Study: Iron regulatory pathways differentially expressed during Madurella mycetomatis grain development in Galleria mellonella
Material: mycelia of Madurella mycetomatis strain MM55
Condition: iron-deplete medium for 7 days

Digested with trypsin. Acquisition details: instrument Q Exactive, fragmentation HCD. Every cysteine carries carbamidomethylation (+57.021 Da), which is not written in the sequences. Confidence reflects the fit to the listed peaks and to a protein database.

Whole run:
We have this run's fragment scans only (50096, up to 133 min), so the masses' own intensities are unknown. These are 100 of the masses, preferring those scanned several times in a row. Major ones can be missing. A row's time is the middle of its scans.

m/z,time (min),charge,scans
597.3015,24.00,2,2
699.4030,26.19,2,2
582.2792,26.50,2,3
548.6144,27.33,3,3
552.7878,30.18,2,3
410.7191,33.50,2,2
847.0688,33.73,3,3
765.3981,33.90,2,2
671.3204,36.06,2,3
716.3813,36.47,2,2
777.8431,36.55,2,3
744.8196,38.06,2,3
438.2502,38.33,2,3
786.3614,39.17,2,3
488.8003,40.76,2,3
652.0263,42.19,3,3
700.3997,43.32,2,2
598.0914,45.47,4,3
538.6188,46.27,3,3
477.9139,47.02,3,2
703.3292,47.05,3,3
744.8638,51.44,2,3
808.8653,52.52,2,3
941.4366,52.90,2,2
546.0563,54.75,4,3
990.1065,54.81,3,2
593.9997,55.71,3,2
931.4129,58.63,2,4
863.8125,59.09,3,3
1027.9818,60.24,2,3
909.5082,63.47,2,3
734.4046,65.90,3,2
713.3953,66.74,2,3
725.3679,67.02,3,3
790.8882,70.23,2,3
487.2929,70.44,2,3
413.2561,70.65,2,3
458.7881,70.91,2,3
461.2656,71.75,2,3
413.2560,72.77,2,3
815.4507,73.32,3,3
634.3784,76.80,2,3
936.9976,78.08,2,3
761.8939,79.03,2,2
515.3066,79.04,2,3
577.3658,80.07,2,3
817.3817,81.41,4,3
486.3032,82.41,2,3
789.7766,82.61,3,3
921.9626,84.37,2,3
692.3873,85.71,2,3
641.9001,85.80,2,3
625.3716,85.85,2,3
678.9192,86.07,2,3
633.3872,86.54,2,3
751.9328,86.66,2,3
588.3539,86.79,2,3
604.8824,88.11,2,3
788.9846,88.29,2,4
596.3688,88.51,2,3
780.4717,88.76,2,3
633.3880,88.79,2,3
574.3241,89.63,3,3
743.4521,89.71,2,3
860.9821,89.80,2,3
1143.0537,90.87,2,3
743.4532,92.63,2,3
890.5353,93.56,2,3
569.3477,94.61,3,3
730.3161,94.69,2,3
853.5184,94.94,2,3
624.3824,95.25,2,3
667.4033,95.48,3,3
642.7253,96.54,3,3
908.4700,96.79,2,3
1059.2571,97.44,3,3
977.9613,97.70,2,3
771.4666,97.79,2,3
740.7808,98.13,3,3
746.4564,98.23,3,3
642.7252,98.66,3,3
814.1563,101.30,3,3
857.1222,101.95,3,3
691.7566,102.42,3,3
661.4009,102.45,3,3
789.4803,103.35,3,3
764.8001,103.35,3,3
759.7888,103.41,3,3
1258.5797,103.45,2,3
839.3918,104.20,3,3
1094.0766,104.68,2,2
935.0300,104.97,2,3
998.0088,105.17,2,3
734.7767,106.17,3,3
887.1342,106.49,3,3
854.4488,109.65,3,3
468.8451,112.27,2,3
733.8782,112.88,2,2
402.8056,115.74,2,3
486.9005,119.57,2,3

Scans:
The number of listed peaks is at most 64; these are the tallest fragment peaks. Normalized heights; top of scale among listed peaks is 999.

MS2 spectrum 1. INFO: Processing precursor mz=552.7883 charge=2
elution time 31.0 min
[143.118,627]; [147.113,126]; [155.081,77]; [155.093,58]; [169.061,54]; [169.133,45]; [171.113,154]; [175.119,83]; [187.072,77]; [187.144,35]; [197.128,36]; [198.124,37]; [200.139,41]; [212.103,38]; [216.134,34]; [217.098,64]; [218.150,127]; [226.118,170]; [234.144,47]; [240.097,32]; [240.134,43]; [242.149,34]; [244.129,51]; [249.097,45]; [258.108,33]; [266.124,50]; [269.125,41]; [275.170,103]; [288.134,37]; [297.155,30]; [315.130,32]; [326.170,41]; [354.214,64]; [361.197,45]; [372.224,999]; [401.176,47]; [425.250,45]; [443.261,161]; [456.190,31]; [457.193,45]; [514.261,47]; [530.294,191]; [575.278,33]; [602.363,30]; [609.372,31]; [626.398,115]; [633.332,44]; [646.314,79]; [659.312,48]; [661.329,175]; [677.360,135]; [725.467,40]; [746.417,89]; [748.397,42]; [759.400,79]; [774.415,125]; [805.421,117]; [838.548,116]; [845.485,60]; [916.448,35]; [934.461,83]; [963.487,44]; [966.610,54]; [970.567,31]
Putative IDs:
* GIEGAFSAPGAK - 0.99
Protein: Cys-Gly metallodipeptidase dug1 (MMYC01_205221, A0A175W7S5)
What each peak is: a2 143.118; y1 147.113; internal PG 155.081; internal EG-H2O 169.061; b2 171.113; internal EG 187.072; y2-H2O 200.139; y2 218.150; internal APG 226.118; internal EGA-H2O 240.097; internal EGA 258.108; y3 275.170; internal APGA 297.155; y4-H2O 354.214; y4 372.224; y5 443.261; y6 530.294; b6 575.278; y7 677.360; y8 748.397; y9 805.421; y10-H2O 916.448; y10 934.461

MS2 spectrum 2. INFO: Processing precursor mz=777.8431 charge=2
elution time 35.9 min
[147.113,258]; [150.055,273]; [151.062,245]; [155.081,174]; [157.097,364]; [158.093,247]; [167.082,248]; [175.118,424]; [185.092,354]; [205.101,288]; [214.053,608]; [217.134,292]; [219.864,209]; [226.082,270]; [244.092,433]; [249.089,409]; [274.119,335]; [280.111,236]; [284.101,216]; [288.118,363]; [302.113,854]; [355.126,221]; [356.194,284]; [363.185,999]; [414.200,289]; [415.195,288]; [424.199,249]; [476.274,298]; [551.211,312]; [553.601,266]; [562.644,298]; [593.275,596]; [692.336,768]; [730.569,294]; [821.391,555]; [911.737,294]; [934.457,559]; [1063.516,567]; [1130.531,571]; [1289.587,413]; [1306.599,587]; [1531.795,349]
Putative IDs:
* TM[Oxidation]QDELEVTEGMR - 0.99
Protein: Heat shock protein 60 (MMYC01_201385, A0A175WCI9)
What each peak is: y1-NH3 158.093; y1 175.118; b2-CH4SO 185.092; b2 249.089; internal TEG 288.118; y3 363.185; y5 593.275; y6 692.336; y7 821.391; y8 934.457; y9 1063.516; y11-NH3 1289.587; y11 1306.599

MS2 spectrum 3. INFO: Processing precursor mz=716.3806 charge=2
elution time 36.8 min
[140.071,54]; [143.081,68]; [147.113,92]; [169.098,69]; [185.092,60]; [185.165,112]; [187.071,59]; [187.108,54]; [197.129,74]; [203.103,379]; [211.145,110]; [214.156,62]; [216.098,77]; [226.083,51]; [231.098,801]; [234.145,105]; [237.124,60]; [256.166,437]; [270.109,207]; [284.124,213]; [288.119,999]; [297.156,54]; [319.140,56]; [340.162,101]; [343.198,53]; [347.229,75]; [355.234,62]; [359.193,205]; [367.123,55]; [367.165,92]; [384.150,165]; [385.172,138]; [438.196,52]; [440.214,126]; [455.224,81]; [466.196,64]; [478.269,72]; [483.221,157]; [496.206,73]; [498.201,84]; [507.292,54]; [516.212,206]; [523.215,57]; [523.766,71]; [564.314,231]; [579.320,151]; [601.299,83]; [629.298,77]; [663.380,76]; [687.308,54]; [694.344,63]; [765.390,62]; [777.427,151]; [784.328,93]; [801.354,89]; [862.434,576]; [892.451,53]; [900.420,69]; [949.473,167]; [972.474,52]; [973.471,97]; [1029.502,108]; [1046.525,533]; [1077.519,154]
Putative IDs:
* AAIVSQPADTMLSK - 0.99
Protein: Mitochondrial phosphate carrier protein (MMYC01_208974, A0A175VVD3)
What each peak is: b2 143.081; y1 147.113; y2 234.145; b3 256.166; internal ADT-H2O 270.109; internal PAD 284.124; internal ADT 288.119; internal QPA 297.156; y3 347.229; b4 355.234; internal PADT 385.172; y4 478.269; internal PADTM 516.212; y5 579.320; internal PADTML 629.298; y6 694.344; y8 862.434; y9-H2O 972.474; y9-NH3 973.471; y10 1077.519

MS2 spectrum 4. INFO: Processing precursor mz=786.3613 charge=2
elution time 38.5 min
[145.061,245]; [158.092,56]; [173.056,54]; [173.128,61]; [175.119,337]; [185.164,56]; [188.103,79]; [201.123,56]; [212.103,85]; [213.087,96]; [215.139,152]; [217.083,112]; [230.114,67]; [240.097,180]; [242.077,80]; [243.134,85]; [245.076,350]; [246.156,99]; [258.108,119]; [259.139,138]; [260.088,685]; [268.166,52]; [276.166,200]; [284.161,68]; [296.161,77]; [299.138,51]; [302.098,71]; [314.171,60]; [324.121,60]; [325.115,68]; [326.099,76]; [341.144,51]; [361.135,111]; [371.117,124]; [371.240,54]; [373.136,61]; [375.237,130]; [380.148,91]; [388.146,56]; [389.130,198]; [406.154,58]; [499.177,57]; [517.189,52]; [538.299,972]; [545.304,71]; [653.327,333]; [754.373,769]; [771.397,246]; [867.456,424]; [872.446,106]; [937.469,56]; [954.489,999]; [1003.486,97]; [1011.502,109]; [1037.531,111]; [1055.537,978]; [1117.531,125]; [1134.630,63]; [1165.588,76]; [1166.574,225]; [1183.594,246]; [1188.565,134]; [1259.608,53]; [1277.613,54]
Putative IDs:
* SGDEQTSLTDYVTR - 0.99
Protein: Heat shock protein 90 (MMYC01_207924, A0A175VT02)
What each peak is: b2 145.061; y1-NH3 158.092; internal GD 173.056; internal SL-CO 173.128; y1 175.119; internal SL 201.123; internal QT-H2O 212.103; internal LT 215.139; internal TD 217.083; internal QT 230.114; internal EQ-H2O 240.097; b3-H2O 242.077; internal DE 245.076; internal EQ 258.108; y2-NH3 259.139; b3 260.088; y2 276.166; internal GDE 302.098; a4 361.135; b4-H2O 371.117; internal DEQ 373.136; y3 375.237; internal TDY 380.148; b4 389.130; b5-H2O 499.177; b5 517.189; y4 538.299; y5 653.327; y6 754.373; y7 867.456; y8-NH3 937.469; y8 954.489; y9-H2O 1037.531; y9 1055.537; y10-H2O 1165.588; y10-NH3 1166.574; y10 1183.594

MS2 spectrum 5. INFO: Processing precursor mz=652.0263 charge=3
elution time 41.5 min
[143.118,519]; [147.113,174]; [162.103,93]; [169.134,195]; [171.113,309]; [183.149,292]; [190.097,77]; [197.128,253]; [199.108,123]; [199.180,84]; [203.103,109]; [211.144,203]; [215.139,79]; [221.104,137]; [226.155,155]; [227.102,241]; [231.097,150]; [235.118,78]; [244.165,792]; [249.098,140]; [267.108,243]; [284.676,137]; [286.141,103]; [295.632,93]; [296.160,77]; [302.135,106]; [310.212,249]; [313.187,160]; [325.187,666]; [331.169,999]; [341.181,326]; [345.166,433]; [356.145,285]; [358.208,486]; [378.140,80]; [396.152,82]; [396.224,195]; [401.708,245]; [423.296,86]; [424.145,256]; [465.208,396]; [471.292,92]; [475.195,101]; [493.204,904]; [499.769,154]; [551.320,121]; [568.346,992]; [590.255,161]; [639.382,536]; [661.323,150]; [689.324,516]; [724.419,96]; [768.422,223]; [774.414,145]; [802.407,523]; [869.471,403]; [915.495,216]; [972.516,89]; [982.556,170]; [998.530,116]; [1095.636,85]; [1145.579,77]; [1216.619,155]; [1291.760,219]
Putative IDs:
* VAPEEHPVLLTEAPINPK - 0.99
Protein: Actin (MMYC01_205364, A0A175W1E5)
What each peak is: a2 143.118; y1 147.113; b2 171.113; y2-H2O 226.155; y2 244.165; y5++ 284.676; internal TEA 302.135; internal PVL 310.212; internal PIN 325.187; y3-NH3 341.181; internal PEE 356.145; y3 358.208; internal EEH-H2O 378.140; internal EEH 396.152; internal APIN 396.224; internal PVLL 423.296; y4 471.292; internal PEEH 493.204; y5-NH3 551.320; y5 568.346; internal PEEHP 590.255; y6 639.382; internal PEEHPV 689.324; y7 768.422; y8 869.471; b9 972.516; y9 982.556; y10 1095.636; y12 1291.760

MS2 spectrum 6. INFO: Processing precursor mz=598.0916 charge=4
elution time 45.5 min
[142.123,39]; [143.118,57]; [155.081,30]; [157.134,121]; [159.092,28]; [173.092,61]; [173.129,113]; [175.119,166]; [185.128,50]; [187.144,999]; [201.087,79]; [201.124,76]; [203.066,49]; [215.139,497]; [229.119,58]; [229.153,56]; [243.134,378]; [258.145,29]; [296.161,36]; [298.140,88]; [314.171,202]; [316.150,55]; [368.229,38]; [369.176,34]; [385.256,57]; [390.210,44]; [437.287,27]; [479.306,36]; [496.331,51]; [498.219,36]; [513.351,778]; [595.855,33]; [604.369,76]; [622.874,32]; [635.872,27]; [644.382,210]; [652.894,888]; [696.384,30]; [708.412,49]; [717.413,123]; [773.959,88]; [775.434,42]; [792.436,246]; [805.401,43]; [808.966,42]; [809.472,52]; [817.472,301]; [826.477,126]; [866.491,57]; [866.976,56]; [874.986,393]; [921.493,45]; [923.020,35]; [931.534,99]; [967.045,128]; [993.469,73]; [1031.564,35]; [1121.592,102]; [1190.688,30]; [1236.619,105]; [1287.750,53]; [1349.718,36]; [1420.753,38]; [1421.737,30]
Putative IDs:
* TLLEAIDSIEPPKRPTDKPLR - 0.99
Protein: Elongation factor 1-alpha (A0A6B9ESN0)
What each peak is: internal AI-CO 157.134; internal EA-CO 173.092; internal SI-CO 173.129; y1 175.119; internal AI 185.128; a2 187.144; internal EA 201.087; internal SI 201.124; internal DS 203.066; b2 215.139; internal ID 229.119; internal LE 243.134; internal LEA-H2O 296.161; internal IDS-H2O 298.140; internal LEA 314.171; internal IDS 316.150; y3-NH3 368.229; y3 385.256; internal PPKR 479.306; y4 513.351; y10-NH3++ 595.855; y10++ 604.369; y11-NH3++ 644.382; y11++ 652.894; y12-H2O++ 708.412; y12++ 717.413; y13++ 773.959; y14-NH3++ 808.966; y14-NH3++ isotope 809.472; y14++ 817.472; y7 826.477; y15++ 874.986; y16-NH3++ 923.020; y16++ 931.534; y17++ 967.045; y18++ 1031.564; y10-NH3 1190.688; y11-NH3 1287.750

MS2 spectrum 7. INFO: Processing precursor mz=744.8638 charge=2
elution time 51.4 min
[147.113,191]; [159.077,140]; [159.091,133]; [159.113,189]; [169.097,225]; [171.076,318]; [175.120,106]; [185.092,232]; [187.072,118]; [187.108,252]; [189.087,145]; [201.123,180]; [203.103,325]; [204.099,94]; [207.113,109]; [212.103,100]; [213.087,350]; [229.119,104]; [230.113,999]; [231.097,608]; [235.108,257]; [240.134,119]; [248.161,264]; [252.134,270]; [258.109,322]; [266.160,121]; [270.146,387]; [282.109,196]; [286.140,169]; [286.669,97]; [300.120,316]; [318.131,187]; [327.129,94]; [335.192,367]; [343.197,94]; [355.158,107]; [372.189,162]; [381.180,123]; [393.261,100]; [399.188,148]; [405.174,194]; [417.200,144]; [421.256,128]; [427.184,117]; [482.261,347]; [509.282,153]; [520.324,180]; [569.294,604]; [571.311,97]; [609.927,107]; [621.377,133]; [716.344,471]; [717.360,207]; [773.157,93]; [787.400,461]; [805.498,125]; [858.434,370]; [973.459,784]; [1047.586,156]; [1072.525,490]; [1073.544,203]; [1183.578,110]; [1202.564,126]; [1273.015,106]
Putative IDs:
* VSTEVDAAFSFSTK - 0.99
Protein: Transaldolase (MMYC01_207653, A0A175VW03)
What each peak is: y1 147.113; a2 159.113; b2-H2O 169.097; b2 187.108; y2 248.161; internal DAA 258.109; b3-H2O 270.146; internal VDA 286.140; internal STE-H2O 300.120; internal STE 318.131; y3 335.192; b4-H2O 399.188; internal DAAF 405.174; b4 417.200; y4 482.261; y5 569.294; y7 787.400; y8 858.434; y9 973.459; y10 1072.525

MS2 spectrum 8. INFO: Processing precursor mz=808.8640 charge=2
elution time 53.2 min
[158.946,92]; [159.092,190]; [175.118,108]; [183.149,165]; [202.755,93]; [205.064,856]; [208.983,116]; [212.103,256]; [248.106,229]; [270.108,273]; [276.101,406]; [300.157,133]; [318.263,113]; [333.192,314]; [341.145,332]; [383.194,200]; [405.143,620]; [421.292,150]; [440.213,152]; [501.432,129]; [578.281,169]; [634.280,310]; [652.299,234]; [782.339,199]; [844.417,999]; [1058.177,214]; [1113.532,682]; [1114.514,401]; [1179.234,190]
Putative IDs:
* M[Oxidation]GAEVPGDPLGDEWK - 0.99
Protein: 40S ribosomal protein S6 (MMYC01_200757, A0A175WH16)
What each peak is: Imm-W 159.092; b2 205.064; b3-CH4SO 212.103; a3 248.106; internal PGD 270.108; b3 276.101; internal AEV 300.157; y2 333.192; b4-CH4SO 341.145; internal EVPG 383.194; b4 405.143; b5-CH4SO 440.213; y5 634.280; y7 844.417

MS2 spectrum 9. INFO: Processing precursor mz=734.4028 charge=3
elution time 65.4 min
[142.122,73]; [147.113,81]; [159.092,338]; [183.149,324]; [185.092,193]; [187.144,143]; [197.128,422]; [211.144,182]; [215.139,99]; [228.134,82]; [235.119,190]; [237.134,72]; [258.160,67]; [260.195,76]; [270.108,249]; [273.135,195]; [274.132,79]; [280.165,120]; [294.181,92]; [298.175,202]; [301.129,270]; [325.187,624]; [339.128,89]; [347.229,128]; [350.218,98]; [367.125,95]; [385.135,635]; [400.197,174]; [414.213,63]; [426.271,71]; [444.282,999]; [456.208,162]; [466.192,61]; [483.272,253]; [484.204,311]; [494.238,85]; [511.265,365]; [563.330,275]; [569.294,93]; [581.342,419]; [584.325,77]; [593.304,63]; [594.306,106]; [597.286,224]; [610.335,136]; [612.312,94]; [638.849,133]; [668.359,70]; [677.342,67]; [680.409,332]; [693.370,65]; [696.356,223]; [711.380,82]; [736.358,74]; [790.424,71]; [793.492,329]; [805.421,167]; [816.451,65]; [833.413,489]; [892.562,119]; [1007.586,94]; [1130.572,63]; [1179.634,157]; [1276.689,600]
Putative IDs:
* ITTPINWVPGDDVIVHPSIK - 0.99
Protein: Mitochondrial peroxiredoxin PRX1 (MMYC01_202536, A0A175W8P5)
What each peak is: y1 147.113; Imm-W 159.092; internal PI-CO 183.149; internal PS 185.092; a2 187.144; b2-H2O 197.128; internal PI 211.144; b2 215.139; internal IN 228.134; internal HP 235.119; internal VH 237.134; y2 260.195; internal PGD 270.108; internal NW-CO 273.135; b3-H2O 298.175; internal NW 301.129; internal PIN 325.187; y3 347.229; internal IVH 350.218; internal PGDD 385.135; internal NWV 400.197; internal INW 414.213; y4-H2O 426.271; y4 444.282; internal PGDDV 484.204; internal PINW 511.265; y5-H2O 563.330; y5 581.342; internal PGDDVI 597.286; internal PINWV 610.335; y12++ 638.849; y6 680.409; y7 793.492; y8 892.562; y9 1007.586; y11 1179.634; y12 1276.689

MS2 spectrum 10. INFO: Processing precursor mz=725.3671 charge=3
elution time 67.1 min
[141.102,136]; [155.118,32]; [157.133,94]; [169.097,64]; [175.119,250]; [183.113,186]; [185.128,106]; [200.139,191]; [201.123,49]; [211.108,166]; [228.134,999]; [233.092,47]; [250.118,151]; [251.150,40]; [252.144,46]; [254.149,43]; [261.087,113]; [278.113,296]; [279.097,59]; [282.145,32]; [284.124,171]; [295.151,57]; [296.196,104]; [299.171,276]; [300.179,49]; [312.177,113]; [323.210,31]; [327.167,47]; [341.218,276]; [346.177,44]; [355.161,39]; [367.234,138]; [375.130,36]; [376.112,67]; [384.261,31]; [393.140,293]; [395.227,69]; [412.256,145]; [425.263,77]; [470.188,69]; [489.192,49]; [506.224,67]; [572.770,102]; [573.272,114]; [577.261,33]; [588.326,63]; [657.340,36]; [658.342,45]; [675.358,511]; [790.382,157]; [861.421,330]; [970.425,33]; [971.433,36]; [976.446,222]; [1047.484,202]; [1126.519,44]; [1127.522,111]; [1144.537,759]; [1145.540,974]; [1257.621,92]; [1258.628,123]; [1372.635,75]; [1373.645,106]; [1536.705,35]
Putative IDs:
* INLAINYDLPADADSYLHR - 0.99
Protein: ATP-dependent RNA helicase SUB2 (MMYC01_210249, A0A175VPT9)
What each peak is: internal PA-CO 141.102; internal LA-CO 157.133; internal PA 169.097; y1 175.119; internal LA 185.128; a2 200.139; b2-NH3 211.108; b2 228.134; internal NY-CO 250.118; internal LH 251.150; internal NY 278.113; internal YD 279.097; internal PAD 284.124; y2-NH3 295.151; internal NLA 299.171; y2 312.177; b3-H2O 323.210; b3 341.218; internal PADA 355.161; a4 384.261; internal NYD 393.140; b4-NH3 395.227; b4 412.256; y3 425.263; internal PADAD 470.188; internal INYD 506.224; y10++ 572.770; y10++ isotope 573.272; y4 588.326; y5-H2O 657.340; y5 675.358; y6 790.382; y7 861.421; y8 976.446; y9 1047.484; y10-H2O 1126.519; y10 1144.537; y10 isotope 1145.540; y11 1257.621; y11 isotope 1258.628

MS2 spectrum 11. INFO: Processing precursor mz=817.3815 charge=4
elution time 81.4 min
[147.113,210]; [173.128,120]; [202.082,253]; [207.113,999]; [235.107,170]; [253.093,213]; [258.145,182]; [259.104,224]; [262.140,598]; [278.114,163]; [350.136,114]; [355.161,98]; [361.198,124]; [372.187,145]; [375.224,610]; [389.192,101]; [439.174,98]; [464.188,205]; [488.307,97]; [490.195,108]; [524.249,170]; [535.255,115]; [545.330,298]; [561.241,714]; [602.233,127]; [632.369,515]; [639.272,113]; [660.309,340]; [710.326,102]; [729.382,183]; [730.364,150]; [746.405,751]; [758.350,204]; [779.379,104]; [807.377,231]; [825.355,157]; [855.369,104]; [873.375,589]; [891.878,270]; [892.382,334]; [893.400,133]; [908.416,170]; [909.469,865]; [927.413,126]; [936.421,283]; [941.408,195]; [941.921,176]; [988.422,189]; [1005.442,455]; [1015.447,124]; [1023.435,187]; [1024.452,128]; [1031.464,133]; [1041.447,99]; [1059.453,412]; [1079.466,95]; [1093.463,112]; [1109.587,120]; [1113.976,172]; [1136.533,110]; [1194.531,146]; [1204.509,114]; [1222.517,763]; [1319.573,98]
Putative IDs:
* SFDSALHDWYPPGHGDVFESLYNSGILDK - 0.99
Protein: UTP--glucose-1-phosphate uridylyltransferase (MMYC01_210161, A0A175VPZ3)
What each peak is: y1 147.113; internal NS 202.082; a2 207.113; b2 235.107; internal HD 253.093; internal SGI 258.145; internal NSG 259.104; y2 262.140; internal YN 278.114; b3 350.136; internal NSGI 372.187; y3 375.224; internal PPGH 389.192; internal HDW 439.174; internal PGHGD 464.188; y4 488.307; b5-H2O 490.195; y5 545.330; internal PPGHGD 561.241; internal HDWY 602.233; y6 632.369; y7-NH3 729.382; y7 746.405; b7 758.350; b15-H2O++ 825.355; b8-H2O 855.369; b8 873.375; b16++ 891.878; b16++ isotope 892.382; y8 909.469; b17++ 941.408; a9 1031.464; b9-H2O 1041.447; b9 1059.453; b19++ 1079.466; y10 1109.587; b20-H2O++ 1113.976; b10-H2O 1204.509; b10 1222.517; b11 1319.573

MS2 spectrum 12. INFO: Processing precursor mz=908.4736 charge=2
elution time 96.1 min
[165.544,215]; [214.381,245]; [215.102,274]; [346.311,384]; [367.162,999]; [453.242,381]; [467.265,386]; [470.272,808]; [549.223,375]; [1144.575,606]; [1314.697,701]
Putative IDs:
* [Acetyl]-ATSTVGLINNWFPPTR - 0.90
Protein: Steroid 5-alpha-reductase DET2 (MMYC01_207681, A0A175W0E3)
What each peak is: b2 215.102; y4-NH3 453.242; y4 470.272; y9 1144.575; y11 1314.697

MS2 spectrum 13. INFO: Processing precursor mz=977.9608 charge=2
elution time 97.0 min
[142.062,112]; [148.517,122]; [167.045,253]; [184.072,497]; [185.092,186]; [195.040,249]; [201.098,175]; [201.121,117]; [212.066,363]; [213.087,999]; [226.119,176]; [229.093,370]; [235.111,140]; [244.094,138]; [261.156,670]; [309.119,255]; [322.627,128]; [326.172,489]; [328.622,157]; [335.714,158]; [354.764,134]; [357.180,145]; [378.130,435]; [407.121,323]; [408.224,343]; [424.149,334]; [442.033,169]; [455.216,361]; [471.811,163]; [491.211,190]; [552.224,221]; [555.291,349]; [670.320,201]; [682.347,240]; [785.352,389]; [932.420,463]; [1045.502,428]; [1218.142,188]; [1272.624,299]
Putative IDs:
* NNPDLENLLFDDFFNK - 0.99
Protein: 6-phosphogluconate dehydrogenase, decarboxylating (MMYC01_202866, A0A175W9A6)
What each peak is: internal PD-CO 185.092; a2 201.098; b2-NH3 212.066; internal PD 213.087; b2 229.093; internal EN 244.094; y2 261.156; b3-NH3 309.119; internal PDL 326.172; internal LEN 357.180; internal FDD 378.130; y3 408.224; b4-NH3 424.149; internal PDLE 455.216; internal LFDD 491.211; y4 555.291; y5 670.320; y6 785.352; y7 932.420; y8 1045.502; y10 1272.624

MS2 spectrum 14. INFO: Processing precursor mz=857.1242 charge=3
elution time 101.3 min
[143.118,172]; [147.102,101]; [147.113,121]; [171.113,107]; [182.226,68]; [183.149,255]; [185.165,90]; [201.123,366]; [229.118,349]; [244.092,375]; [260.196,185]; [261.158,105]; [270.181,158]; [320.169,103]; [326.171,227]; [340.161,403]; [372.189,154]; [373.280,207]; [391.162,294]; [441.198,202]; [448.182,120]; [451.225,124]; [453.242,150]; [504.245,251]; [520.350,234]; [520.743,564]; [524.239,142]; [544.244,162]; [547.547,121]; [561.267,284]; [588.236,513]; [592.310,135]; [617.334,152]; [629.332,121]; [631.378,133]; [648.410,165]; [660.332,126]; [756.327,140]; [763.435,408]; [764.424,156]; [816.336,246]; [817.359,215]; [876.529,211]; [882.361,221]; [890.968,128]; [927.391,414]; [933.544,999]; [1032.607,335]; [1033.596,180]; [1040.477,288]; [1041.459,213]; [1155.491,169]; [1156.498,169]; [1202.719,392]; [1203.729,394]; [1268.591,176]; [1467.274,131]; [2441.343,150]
Putative IDs:
* VEPIDDM[Oxidation]PAGNIVGLVGIDQFLLK - 0.99
Protein: Elongation factor 2 (MMYC01_204380, A0A175W8E2)
What each peak is: y1 147.113; a2 201.123; b2 229.118; y2 260.196; internal IVG 270.181; b3 326.171; internal PAGN 340.161; y3 373.280; internal DQF 391.162; internal PIDD 441.198; internal IDQF 504.245; y4 520.350; internal PIDDM[Oxidation] 588.236; y5-NH3 631.378; y5 648.410; y6 763.435; b7 816.336; y7 876.529; y8 933.544; y9 1032.607; b10 1041.459; b11 1155.491; b11 isotope 1156.498; y11 1202.719; y11 isotope 1203.729; b12 1268.591

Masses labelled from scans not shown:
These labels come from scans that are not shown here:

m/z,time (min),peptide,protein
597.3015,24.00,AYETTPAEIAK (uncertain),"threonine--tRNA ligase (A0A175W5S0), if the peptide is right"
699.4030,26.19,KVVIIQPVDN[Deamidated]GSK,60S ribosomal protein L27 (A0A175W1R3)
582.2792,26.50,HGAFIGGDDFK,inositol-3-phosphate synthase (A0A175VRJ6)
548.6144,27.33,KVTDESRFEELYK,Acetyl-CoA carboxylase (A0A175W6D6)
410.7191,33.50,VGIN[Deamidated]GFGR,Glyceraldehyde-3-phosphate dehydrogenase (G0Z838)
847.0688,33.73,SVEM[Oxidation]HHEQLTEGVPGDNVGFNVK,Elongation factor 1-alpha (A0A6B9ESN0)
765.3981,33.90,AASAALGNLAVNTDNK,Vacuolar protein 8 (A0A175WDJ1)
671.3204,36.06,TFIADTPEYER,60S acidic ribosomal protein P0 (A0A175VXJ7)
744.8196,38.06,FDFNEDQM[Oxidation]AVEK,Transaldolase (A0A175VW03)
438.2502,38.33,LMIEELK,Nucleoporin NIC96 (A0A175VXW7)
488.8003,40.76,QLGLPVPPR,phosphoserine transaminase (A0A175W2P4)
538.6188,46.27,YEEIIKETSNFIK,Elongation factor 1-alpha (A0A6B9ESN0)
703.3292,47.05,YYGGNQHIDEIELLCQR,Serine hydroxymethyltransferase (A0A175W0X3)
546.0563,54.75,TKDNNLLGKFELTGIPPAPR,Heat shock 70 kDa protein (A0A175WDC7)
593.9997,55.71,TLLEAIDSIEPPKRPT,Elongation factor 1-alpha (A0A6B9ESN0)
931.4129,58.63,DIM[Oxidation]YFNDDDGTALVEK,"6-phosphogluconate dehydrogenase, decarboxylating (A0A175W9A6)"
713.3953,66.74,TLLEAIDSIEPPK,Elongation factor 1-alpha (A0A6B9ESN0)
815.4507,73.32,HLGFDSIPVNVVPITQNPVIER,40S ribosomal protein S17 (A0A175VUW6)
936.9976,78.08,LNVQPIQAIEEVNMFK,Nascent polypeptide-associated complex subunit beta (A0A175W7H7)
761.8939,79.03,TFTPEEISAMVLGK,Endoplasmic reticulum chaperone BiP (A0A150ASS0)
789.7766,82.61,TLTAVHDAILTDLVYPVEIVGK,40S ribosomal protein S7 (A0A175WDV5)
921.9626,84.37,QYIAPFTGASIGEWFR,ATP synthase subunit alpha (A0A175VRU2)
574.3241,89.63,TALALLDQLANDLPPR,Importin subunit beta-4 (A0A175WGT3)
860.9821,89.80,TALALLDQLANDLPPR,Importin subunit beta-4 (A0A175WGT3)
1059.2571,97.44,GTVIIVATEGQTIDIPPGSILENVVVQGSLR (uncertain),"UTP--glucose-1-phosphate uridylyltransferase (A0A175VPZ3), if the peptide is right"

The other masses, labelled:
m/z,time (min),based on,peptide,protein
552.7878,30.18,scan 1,GIEGAFSAPGAK,Cys-Gly metallodipeptidase dug1 (A0A175W7S5)
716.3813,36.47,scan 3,AAIVSQPADTMLSK,Mitochondrial phosphate carrier protein (A0A175VVD3)
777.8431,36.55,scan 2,TM[Oxidation]QDELEVTEGMR,Heat shock protein 60 (A0A175WCI9)
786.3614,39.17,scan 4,SGDEQTSLTDYVTR,Heat shock protein 90 (A0A175VT02)
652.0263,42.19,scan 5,VAPEEHPVLLTEAPINPK,Actin (A0A175W1E5)
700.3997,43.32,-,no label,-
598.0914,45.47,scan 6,TLLEAIDSIEPPKRPTDKPLR,Elongation factor 1-alpha (A0A6B9ESN0)
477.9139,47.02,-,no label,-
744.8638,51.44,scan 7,VSTEVDAAFSFSTK,Transaldolase (A0A175VW03)
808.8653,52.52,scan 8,M[Oxidation]GAEVPGDPLGDEWK,40S ribosomal protein S6 (A0A175WH16)
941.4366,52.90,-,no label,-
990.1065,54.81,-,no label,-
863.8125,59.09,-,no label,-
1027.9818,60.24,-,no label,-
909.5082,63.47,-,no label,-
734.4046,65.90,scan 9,ITTPINWVPGDDVIVHPSIK,Mitochondrial peroxiredoxin PRX1 (A0A175W8P5)
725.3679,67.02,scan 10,INLAINYDLPADADSYLHR,ATP-dependent RNA helicase SUB2 (A0A175VPT9)
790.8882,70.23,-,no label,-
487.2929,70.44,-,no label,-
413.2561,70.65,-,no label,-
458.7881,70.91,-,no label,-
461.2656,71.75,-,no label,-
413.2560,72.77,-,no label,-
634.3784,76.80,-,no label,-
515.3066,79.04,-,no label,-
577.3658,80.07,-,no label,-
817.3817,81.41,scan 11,SFDSALHDWYPPGHGDVFESLYNSGILDK,UTP--glucose-1-phosphate uridylyltransferase (A0A175VPZ3)
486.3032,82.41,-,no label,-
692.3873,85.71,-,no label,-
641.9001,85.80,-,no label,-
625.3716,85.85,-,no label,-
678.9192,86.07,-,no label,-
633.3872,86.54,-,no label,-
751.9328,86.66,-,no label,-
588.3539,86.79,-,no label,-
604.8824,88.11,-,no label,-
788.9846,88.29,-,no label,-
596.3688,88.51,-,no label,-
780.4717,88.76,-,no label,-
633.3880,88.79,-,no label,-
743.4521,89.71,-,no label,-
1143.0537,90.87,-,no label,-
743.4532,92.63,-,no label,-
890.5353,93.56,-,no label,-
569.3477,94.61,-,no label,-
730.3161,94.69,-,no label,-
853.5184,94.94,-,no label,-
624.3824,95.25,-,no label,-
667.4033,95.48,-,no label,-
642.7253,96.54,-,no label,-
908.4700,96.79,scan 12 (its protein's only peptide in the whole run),[Acetyl]-ATSTVGLINNWFPPTR,Steroid 5-alpha-reductase DET2 (A0A175W0E3) (rests on one peptide)
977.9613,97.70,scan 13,NNPDLENLLFDDFFNK,"6-phosphogluconate dehydrogenase, decarboxylating (A0A175W9A6)"
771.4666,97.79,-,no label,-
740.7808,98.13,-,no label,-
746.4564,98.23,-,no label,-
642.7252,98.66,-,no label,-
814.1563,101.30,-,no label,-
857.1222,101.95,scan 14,VEPIDDM[Oxidation]PAGNIVGLVGIDQFLLK,Elongation factor 2 (A0A175W8E2)
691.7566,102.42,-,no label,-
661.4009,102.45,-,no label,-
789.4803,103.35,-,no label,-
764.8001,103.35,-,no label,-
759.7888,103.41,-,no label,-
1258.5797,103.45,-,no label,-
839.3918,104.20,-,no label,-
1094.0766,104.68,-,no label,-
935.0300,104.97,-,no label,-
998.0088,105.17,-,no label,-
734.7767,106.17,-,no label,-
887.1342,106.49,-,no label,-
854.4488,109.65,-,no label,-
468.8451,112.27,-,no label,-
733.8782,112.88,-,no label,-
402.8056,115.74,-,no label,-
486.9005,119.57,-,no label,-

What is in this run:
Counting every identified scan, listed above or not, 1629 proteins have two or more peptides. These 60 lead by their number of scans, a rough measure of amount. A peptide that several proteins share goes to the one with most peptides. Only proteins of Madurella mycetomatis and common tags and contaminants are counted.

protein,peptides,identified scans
"Heat shock 70 kDa protein (MMYC01_202034, A0A175WDC7)",123,201
"Heat shock protein 90 (MMYC01_207924, A0A175VT02)",128,169
"Elongation factor 2 (MMYC01_204380, A0A175W8E2)",113,147
"Heat shock protein 60 (MMYC01_201385, A0A175WCI9)",92,146
"5-methyltetrahydropteroyltriglutamate--homocysteine S-methyltransferase (MMYC01_210175, A0A175VRB1)",94,110
"Pyrimidine-specific carbamoyl phosphate synthase-aspartate carbamoyl transferase (MMYC01_201865, A0A175WE74)",97,108
"UTP--glucose-1-phosphate uridylyltransferase (MMYC01_210161, A0A175VPZ3)",72,108
"Enolase (MMYC01_204193, A0A175W3F4)",75,102
"Elongation factor 1-gamma 1 (MMYC01_204766, A0A175W7C5)",71,99
Elongation factor 1-alpha (A0A6B9ESN0),50,97
"Pyruvate carboxylase (MMYC01_202948, A0A175WCZ7)",83,96
"Iron-sulfur cluster biogenesis chaperone, mitochondrial (MMYC01_204400, A0A175WA11)",68,94
"Trehalose phosphorylase (MMYC01_207158, A0A175W0C2)",72,92
"6-phosphogluconate dehydrogenase, decarboxylating (MMYC01_202866, A0A175W9A6)",64,91
"ATP synthase subunit alpha (MMYC01_208904, A0A175VRU2)",69,89
"Malate dehydrogenase (MMYC01_208762, A0A175VPT8)",63,87
"Cell division control protein 48 (MMYC01_207717, A0A175VYV0)",75,85
"Glyceraldehyde-3-phosphate dehydrogenase (MMYC01_202119, G0Z838)",60,81
"Phosphoglycerate kinase (MMYC01_206016, A0A175W3X8)",53,81
"Actin (MMYC01_205364, A0A175W1E5)",53,81
"ATP-dependent RNA helicase eIF4A (MMYC01_208751, A0A175VR56)",60,79
"Guanine nucleotide-binding protein subunit beta-like protein (MMYC01_202663, A0A175WCS6)",60,71
"glutamine--fructose-6-phosphate transaminase (isomerizing) (MMYC01_206303, A0A175VXW8)",58,70
"Ketol-acid reductoisomerase, mitochondrial (MMYC01_202957, A0A175WE38)",54,70
"2,3-bisphosphoglycerate-independent phosphoglycerate mutase (MMYC01_206046, A0A175VZ47)",56,69
"Transaldolase (MMYC01_207653, A0A175VW03)",51,69
"Fatty acid synthase subunit beta (MMYC01_208574, A0A175W241)",64,68
"Fructose-bisphosphate aldolase (MMYC01_201349, G0Z837)",55,68
"Hydroxymethylglutaryl-CoA synthase (MMYC01_206397, A0A175W068)",54,67
"Trehalose-phosphatase (MMYC01_201933, A0A175WCT4)",58,65
"Importin subunit beta-3 (MMYC01_207965, A0A175VUR9)",56,65
"Woronin body major protein (MMYC01_210420, A0A175VPL2)",36,62
"Citrate synthase (MMYC01_206913, A0A175VXP6)",50,61
"nitric oxide dioxygenase (MMYC01_207155, A0A175W1X2)",52,60
"Heat shock protein hsp88 (MMYC01_200975, A0A175WGF5)",48,60
"Transketolase (MMYC01_200365, A0A175WHS9)",47,60
"Large ribosomal subunit protein uL4 C-terminal domain-containing protein (MMYC01_208991, A0A175VVY8)",46,60
"Importin subunit beta-4 (MMYC01_200851, A0A175WGT3)",42,58
"Clathrin heavy chain (MMYC01_202947, A0A175WAT4)",50,57
"ATP citrate synthase (MMYC01_202379, A0A175W850)",48,57
"Pentafunctional AROM polypeptide (MMYC01_210504, A0A175VQK6)",52,56
"Catalase-peroxidase (katG, A0A175WC99)",50,56
"Acetyl-coenzyme A synthetase (MMYC01_200730, A0A175WGR3)",46,56
"DNA damage checkpoint protein rad24 (MMYC01_205052, A0A175W2D6)",37,56
"Fatty acid synthase subunit alpha (MMYC01_208575, A0A175W1B6)",52,55
"ADP/ATP translocase (MMYC01_202288, A0A175W8L2)",46,55
"Carbamoyl phosphate synthase arginine-specific large chain, mitochondrial (MMYC01_200506, A0A175WGX2)",49,54
"Tubulin beta chain (MMYC01_208387, A0A175W1F8)",48,54
"Serine hydroxymethyltransferase (MMYC01_205731, A0A175W0X3)",44,53
"Aconitate hydratase, mitochondrial (MMYC01_203991, A0A175W3J0)",45,52
"Protein disulfide-isomerase (MMYC01_208773, A0A175VSH5)",45,52
"Endoplasmic reticulum chaperone BiP (MMYC01_200047, A0A150ASS0)",42,52
"Large ribosomal subunit protein uL3 (MMYC01_200726, A0A175WGT8)",42,51
"mitochondrial processing peptidase (MMYC01_208510, A0A175VUV3)",42,49
"alcohol dehydrogenase (MMYC01_200737, A0A175WGF1)",39,49
"Argininosuccinate synthase (MMYC01_202371, A0A175W9J8)",38,49
"Mitochondrial peroxiredoxin PRX1 (MMYC01_202536, A0A175W8P5)",36,49
"Clustered mitochondria protein homolog (CLU1, A0A175VY37)",45,48
"Orotidine 5'-phosphate decarboxylase (MMYC01_201197, A0A175VS03)",40,48
"UDP-glucose 4-epimerase (MMYC01_205873, A0A175W562)",39,47